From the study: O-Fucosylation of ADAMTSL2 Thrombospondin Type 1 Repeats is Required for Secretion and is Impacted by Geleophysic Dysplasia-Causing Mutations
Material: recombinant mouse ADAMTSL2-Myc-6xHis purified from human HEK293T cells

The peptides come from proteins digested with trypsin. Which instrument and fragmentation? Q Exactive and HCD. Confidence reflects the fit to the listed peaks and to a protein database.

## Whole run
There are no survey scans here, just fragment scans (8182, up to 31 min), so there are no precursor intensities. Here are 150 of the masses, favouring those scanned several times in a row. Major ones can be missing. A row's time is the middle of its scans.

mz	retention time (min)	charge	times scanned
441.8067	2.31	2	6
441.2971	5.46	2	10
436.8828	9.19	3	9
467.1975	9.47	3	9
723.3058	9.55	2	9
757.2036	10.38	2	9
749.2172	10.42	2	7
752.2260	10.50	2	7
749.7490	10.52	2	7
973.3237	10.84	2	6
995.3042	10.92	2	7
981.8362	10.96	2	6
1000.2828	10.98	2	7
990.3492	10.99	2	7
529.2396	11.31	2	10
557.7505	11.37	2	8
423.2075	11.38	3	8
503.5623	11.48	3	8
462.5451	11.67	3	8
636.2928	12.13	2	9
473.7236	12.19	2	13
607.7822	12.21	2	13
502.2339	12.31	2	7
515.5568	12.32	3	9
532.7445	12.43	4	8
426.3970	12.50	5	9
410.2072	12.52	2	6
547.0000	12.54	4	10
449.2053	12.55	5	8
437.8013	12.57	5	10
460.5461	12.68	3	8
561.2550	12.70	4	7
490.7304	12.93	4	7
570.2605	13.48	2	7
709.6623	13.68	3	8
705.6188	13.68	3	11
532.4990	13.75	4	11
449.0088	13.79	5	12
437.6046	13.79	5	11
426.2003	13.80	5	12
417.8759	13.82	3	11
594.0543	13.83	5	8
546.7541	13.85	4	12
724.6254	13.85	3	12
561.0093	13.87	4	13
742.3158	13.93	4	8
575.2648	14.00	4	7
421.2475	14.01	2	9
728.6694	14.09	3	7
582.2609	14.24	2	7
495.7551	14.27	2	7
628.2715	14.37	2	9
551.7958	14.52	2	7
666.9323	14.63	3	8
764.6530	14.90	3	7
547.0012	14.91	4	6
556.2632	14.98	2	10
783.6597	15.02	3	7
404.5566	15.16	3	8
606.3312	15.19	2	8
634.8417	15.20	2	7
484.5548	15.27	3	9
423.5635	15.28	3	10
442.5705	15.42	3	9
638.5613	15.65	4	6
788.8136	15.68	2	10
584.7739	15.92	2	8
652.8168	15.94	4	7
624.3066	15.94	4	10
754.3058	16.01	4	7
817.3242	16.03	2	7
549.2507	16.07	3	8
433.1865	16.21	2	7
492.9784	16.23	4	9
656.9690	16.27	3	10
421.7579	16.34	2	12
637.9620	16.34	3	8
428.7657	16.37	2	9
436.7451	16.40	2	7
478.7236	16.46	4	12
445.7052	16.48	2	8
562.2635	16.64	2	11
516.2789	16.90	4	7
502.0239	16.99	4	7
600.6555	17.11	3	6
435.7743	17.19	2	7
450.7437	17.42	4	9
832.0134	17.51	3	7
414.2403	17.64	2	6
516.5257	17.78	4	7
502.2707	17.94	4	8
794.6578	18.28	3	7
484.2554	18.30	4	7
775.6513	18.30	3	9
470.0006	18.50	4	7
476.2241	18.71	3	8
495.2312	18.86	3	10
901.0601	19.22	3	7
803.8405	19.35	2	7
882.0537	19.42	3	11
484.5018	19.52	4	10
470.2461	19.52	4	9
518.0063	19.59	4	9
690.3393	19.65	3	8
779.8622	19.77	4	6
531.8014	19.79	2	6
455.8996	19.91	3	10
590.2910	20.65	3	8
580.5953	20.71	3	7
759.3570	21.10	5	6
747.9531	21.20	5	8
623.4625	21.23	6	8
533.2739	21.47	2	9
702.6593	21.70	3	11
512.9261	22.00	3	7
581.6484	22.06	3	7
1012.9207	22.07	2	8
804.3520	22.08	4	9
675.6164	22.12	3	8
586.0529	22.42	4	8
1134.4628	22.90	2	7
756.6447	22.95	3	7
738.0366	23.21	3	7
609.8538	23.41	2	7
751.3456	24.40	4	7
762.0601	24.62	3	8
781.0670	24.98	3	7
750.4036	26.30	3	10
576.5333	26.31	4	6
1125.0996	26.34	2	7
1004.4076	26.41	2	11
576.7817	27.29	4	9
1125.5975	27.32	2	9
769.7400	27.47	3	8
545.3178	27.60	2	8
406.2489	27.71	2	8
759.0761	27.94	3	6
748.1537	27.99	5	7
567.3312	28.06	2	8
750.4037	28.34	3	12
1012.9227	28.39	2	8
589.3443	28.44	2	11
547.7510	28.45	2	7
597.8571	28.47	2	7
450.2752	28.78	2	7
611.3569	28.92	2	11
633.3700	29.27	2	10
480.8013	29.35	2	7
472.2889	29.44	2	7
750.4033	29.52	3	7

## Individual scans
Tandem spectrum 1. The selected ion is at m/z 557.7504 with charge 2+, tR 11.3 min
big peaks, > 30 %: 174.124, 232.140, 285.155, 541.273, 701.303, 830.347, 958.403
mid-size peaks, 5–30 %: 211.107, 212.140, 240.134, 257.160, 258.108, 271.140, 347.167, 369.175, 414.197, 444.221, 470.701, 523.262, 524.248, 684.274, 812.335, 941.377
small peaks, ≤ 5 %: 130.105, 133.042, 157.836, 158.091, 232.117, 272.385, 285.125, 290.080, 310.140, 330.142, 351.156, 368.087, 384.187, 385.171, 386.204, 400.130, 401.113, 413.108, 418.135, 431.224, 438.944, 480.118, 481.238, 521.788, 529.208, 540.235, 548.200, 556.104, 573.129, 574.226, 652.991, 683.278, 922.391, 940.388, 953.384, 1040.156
Ion assignments:
  232.140 y2
  347.167 y3
  444.221 y4
  541.273 y5
  271.140 y5^2+
  701.303 y6
  351.156 y6^2+
  830.347 y7
  958.403 y8
  285.155 b2
  414.197 b3
  574.226 b4
  940.388 b8
  158.091 y1-17
  330.142 y3-17
  523.262 y5-18
  524.248 y5-17
  684.274 y6-17
  812.335 y7-18
  941.377 y8-17
  470.701 y8-18^2+
  257.160 a2
  386.204 a3
  258.108 int. QE
  290.080 int. EC[Carbamidomethyl]
  310.140 int. PPD
  400.130 int. QEC[Carbamidomethyl]-18
  418.135 int. QEC[Carbamidomethyl]
  133.042 immonium C(cam)
Best candidate: [Carbamidomethyl]-VQEC[Carbamidomethyl]PPDGR (prob. 90%)
From: ADAMTS-like protein 2 (Adamtsl2, Q7TSK7)

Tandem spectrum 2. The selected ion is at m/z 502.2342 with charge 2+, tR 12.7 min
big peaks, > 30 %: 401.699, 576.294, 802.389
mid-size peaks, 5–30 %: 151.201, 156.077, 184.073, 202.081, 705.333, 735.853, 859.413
Ion assignments:
  705.333 y6
  802.389 y7
  859.413 y8
  202.081 b3
  184.073 b3-18
Best candidate: GSGPTIEEVD (prob. 65%)
From: Heat shock 70 kDa protein 1A (Hspa1a, Q61696) (or a close relative), if the peptide is right

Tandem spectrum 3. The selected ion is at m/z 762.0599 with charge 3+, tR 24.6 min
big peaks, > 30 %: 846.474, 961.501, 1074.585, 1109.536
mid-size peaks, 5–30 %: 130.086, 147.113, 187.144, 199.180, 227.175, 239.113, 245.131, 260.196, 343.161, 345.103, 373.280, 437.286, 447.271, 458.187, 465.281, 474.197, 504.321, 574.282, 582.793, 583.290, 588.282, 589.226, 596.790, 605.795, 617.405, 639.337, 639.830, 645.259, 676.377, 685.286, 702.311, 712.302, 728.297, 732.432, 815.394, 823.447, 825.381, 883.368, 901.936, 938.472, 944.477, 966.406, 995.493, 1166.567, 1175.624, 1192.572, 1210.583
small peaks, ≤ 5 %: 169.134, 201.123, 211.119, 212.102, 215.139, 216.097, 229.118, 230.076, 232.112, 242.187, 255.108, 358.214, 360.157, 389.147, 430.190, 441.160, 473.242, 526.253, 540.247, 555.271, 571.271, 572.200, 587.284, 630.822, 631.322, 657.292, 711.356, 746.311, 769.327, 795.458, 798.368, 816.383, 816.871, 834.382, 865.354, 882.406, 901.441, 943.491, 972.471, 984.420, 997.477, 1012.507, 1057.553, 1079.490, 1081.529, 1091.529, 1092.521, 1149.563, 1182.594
Ion assignments:
  147.113 y1
  260.196 y2
  373.280 y3
  187.144 y3^2+
  504.321 y4
  617.405 y5
  732.432 y6
  846.474 y7
  961.501 y8
  1074.585 y9
  1175.624 y10
  227.175 b2
  465.281 b4
  676.377 b6
  823.447 b7
  938.472 b8
  995.493 b9
  1109.536 b10
  555.271 b10^2+
  1210.583 b11
  605.795 b11^2+
  834.382 b15^2+
  130.086 y1-17
  242.187 y2-18
  943.491 y8-18
  944.477 y8-17
  1057.553 y9-17
  901.441 y16-18^2+
  901.936 y16-17^2+
  447.271 b4-18
  1091.529 b10-18
  1192.572 b11-18
  596.790 b11-18^2+
  825.381 b15-18^2+
  882.406 b16-17^2+
  199.180 a2
  437.286 a4
  1182.594 a11
  201.123 int. LD-28
  211.119 int. TH-28
  212.102 int. PN
  215.139 int. IT
  216.097 int. NT
  229.118 int. LD
  230.076 int. DN
  239.113 int. TH
  245.131 int. IM
  343.161 int. LDN
  345.103 int. DND
  358.214 int. IML
  360.157 int. DIM
  458.187 int. LDND
  473.242 int. DIML
  474.197 int. PNFN[Deamidated]
  645.259 int. PNFN[Deamidated]GN
Best candidate: IITHPNFN[Deamidated]GNTLDNDIMLIK (prob. 99%)
From: Trypsin (P00761, Sus scrofa), a common contaminant

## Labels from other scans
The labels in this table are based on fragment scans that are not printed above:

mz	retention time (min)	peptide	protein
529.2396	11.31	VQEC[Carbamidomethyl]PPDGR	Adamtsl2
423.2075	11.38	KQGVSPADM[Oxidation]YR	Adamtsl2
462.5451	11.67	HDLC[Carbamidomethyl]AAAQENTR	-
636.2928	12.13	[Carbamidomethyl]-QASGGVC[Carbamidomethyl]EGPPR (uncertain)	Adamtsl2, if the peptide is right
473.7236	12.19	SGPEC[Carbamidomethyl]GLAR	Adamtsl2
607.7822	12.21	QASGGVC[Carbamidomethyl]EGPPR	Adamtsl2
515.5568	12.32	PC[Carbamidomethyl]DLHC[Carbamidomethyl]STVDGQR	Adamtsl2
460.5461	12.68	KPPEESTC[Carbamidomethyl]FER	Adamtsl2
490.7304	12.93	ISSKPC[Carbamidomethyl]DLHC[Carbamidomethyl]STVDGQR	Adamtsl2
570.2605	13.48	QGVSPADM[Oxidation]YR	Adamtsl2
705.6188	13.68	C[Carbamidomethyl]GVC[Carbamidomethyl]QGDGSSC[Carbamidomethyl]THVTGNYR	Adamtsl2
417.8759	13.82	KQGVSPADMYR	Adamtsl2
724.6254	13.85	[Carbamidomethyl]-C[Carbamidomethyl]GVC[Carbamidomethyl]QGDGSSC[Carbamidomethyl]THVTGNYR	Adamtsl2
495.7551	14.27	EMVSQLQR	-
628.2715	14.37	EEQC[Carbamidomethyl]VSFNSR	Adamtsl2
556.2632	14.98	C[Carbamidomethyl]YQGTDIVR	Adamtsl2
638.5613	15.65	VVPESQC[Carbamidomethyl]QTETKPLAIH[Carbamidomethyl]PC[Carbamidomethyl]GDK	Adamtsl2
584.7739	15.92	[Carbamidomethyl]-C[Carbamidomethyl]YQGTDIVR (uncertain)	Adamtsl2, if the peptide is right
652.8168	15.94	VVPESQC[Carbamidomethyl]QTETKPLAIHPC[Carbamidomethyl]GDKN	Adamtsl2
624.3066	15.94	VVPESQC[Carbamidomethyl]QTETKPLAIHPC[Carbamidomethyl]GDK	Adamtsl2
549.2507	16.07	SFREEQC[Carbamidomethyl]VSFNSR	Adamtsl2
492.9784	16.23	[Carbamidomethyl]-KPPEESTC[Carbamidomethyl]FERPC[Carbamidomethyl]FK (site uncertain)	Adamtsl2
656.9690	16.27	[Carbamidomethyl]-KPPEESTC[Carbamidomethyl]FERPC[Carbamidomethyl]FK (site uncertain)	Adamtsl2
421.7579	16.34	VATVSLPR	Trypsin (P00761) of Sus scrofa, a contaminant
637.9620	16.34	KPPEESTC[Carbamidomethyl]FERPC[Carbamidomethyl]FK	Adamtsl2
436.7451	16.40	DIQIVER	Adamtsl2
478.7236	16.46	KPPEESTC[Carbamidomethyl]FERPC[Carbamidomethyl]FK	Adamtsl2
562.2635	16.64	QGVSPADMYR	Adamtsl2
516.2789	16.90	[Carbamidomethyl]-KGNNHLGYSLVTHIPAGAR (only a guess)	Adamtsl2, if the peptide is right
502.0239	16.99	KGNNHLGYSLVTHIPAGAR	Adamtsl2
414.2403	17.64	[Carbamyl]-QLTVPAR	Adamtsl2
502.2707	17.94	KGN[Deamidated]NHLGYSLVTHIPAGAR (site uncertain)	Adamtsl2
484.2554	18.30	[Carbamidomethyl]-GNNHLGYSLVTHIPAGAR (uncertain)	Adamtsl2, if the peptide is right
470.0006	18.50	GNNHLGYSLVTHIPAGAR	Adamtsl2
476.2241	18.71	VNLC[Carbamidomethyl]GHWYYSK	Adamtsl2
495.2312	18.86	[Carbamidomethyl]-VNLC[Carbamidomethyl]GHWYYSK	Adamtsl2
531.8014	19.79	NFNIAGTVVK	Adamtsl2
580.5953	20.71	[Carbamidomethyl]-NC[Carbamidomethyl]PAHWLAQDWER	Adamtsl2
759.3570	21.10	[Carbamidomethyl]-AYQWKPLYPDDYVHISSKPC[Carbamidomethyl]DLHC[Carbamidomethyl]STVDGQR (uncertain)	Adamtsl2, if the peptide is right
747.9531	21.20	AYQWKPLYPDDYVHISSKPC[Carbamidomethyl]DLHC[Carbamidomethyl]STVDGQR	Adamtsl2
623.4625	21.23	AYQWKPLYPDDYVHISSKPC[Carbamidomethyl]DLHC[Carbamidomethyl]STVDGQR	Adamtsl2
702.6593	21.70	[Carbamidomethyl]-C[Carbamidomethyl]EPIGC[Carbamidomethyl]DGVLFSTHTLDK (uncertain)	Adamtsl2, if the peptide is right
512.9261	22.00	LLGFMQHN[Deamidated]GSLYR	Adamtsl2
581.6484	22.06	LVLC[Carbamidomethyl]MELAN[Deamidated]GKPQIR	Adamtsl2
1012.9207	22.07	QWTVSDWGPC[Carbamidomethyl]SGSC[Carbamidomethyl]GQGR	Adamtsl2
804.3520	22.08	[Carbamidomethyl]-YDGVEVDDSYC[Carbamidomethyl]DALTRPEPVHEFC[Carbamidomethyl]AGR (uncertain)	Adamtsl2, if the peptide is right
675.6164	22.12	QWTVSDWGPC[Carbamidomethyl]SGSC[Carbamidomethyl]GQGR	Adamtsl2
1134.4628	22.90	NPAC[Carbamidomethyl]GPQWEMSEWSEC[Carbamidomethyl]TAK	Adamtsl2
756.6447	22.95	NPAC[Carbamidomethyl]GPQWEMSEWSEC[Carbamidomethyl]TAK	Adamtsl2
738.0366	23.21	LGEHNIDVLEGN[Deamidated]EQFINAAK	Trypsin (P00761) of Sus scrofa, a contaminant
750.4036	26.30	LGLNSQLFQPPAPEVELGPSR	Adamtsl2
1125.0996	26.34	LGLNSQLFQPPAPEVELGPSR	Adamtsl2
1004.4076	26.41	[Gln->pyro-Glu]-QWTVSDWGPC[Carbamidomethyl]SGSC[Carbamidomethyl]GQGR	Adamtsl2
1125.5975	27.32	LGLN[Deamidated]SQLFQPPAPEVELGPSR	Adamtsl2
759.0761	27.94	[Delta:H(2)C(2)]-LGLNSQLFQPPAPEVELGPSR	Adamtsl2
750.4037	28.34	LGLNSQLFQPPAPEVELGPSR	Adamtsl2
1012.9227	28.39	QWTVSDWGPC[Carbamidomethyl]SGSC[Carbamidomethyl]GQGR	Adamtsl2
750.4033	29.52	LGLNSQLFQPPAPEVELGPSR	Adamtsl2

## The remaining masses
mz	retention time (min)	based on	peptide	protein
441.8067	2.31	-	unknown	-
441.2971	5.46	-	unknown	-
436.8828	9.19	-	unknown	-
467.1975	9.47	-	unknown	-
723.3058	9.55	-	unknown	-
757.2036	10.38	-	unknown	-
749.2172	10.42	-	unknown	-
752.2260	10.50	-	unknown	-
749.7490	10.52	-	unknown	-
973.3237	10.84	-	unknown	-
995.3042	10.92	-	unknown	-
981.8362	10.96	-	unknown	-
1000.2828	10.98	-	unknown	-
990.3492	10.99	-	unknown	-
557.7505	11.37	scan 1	[Carbamidomethyl]-VQEC[Carbamidomethyl]PPDGR	Adamtsl2
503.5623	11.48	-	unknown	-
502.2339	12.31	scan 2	GSGPTIEEVD (uncertain)	Hspa1a (or a close relative), if the peptide is right
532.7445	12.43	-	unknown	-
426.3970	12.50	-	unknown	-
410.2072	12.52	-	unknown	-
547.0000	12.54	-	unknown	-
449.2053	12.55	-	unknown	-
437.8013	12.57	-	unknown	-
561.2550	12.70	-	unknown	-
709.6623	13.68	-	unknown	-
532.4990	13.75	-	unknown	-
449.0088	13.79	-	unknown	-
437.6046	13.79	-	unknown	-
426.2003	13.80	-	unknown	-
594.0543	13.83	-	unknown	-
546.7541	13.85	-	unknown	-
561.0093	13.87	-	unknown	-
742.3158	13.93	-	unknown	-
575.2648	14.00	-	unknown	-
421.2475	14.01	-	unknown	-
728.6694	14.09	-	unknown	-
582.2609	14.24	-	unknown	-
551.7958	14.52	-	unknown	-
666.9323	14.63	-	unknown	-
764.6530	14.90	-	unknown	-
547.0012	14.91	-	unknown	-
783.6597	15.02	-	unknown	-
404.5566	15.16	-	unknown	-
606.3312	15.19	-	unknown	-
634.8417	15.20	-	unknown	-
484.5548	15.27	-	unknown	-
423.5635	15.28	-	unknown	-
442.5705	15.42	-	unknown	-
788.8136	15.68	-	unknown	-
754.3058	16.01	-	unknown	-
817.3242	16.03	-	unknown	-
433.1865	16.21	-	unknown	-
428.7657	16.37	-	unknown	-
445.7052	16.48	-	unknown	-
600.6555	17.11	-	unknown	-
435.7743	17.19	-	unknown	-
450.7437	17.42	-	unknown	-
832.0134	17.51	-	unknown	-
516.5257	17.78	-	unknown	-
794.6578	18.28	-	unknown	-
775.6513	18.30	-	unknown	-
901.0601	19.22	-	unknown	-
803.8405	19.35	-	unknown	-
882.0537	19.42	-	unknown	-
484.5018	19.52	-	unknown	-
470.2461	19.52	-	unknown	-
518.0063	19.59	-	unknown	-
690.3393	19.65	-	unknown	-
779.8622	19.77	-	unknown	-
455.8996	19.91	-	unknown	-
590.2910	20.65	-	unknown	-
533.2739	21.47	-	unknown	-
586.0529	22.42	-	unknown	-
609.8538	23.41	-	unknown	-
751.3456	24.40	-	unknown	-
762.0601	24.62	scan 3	IITHPNFN[Deamidated]GNTLDNDIMLIK	Trypsin (P00761) of Sus scrofa, a contaminant
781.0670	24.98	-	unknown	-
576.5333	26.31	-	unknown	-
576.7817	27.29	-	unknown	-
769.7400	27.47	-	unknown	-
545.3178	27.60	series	probably an ethoxylated polymer, in a series 44.026 Da apart in neutral mass	-
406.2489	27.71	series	probably an ethoxylated polymer, in a series 44.026 Da apart in neutral mass	-
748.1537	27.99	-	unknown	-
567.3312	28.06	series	probably an ethoxylated polymer, in a series 44.026 Da apart in neutral mass	-
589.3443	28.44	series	probably an ethoxylated polymer, in a series 44.026 Da apart in neutral mass	-
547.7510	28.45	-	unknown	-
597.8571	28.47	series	probably an ethoxylated polymer, in a series 44.026 Da apart in neutral mass	-
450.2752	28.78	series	probably an ethoxylated polymer, in a series 44.026 Da apart in neutral mass	-
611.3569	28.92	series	probably an ethoxylated polymer, in a series 44.026 Da apart in neutral mass	-
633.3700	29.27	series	probably an ethoxylated polymer, in a series 44.026 Da apart in neutral mass	-
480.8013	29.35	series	probably an ethoxylated polymer, in a series 44.026 Da apart in neutral mass	-
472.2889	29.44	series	probably an ethoxylated polymer, in a series 44.026 Da apart in neutral mass	-

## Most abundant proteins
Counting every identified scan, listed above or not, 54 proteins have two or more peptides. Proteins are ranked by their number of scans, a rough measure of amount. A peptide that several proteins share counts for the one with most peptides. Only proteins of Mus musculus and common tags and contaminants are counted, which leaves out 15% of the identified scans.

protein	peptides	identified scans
ADAMTS-like protein 2 (Adamtsl2, Q7TSK7)	105	1166
Trypsin (P00761, Sus scrofa), a common contaminant	10	85
Alpha-2-macroglobulin (A2M, Q7SIH1, Bos taurus), a common contaminant	30	50
Albumin (ALB, P02769, Bos taurus), a common contaminant	21	34
Tubulin alpha-1B chain (Tuba1b, P05213) (or a close relative)	11	27
Splicing factor, proline- and glutamine-rich (Sfpq, Q8VIJ6)	9	25
Heterogeneous nuclear ribonucleoprotein L (Hnrnpl, Q8R081)	8	24
Tubulin beta-5 chain (Tubb5, P99024)	12	22
Actin, cytoplasmic 1 (Actb, P60710)	10	21
Non-POU domain-containing octamer-binding protein (Nono, Q99K48)	8	14
ATP-dependent RNA helicase DHX15 (Dhx15, O35286)	10	12
Splicing factor 3A subunit 1 (Sf3a1, Q8K4Z5)	9	12
Heat shock 70 kDa protein 1A (Hspa1a, Q61696) (or a close relative)	8	12
Splicing factor 3B subunit 3 (Sf3b3, Q921M3)	8	11
Elongation factor 2 (Eef2, P58252)	10	10
Calsyntenin-3 (Clstn3, Q99JH7)	7	10
Splicing factor 3A subunit 3 (Sf3a3, Q9D554)	7	8
Complement C3 (C3, Q2UVX4, Bos taurus), a common contaminant	7	8
Splicing factor 3B subunit 1 (Sf3b1, Q99NB9)	5	7
Apolipoprotein A-I (APOA1, P15497, Bos taurus), a common contaminant	5	7
Insulin-1 (Ins1, P01325)	4	7
Dipeptidyl peptidase 9 (Dpp9, Q8BVG4)	5	6
Splicing factor 3B subunit 2 (Sf3b2, Q3UJB0)	4	6
Pyruvate kinase PKM (Pkm, P52480)	5	5
Hemoglobin subunit beta (HBB, P02070, Bos taurus), a common contaminant	4	5
Four and a half LIM domains protein 1 (Fhl1, P97447)	3	5
ATP-dependent RNA helicase DDX42 (Ddx42, Q810A7)	4	4
Fibrillin-1 (Fbn1, Q61554)	4	4
Elongation factor 1-alpha 1 (Eef1a1, P10126)	3	4
Heat shock protein HSP 90-beta (Hsp90ab1, P11499)	3	4
GTP-binding nuclear protein Ran (Ran, P62827)	3	4
Elongation factor 1-gamma (Eef1g, Q9D8N0)	3	4
Prelamin-A/C (Lmna, P48678)	3	3
Paraspeckle component 1 (Pspc1, Q8R326)	3	3
Small ribosomal subunit protein RACK1 (Rack1, P68040)	3	3
Ubiquitin carboxyl-terminal hydrolase 9X (Usp9x, P70398)	3	3
Zinc transporter ZIP10 (Slc39a10, Q6P5F6)	2	3
Protein arginine N-methyltransferase 1 (Prmt1, Q9JIF0)	2	2
T-complex protein 1 subunit gamma (Cct3, P80318)	2	2
Cytosolic purine 5'-nucleotidase (Nt5c2, Q3V1L4)	2	2
Splicing factor 1 (Sf1, Q64213)	2	2
DNA topoisomerase 1 (Top1, Q04750)	2	2
Small ribosomal subunit protein uS3 (Rps3, P62908)	2	2
Splicing factor 3A subunit 2 (Sf3a2, Q62203)	2	2
Exostosin-1 (Ext1, P97464)	2	2
D-3-phosphoglycerate dehydrogenase (Phgdh, Q61753)	2	2
Small ribosomal subunit protein uS2 (Rpsa, P14206)	2	2
Splicing factor 3B subunit 6 (Sf3b6, P59708)	2	2
Serine--tRNA ligase, cytoplasmic (Sars1, P26638)	2	2
T-complex protein 1 subunit alpha (Tcp1, P11983)	2	2
C1GALT1-specific chaperone 1 (C1galt1c1, Q9JMG2)	2	2
S-methyl-5'-thioadenosine phosphorylase (Mtap, Q9CQ65)	2	2
Alpha-1-antiproteinase (SERPINA1, P34955, Bos taurus), a common contaminant	2	2
Hemoglobin subunit alpha (HBA, P01966, Bos taurus), a common contaminant	2	2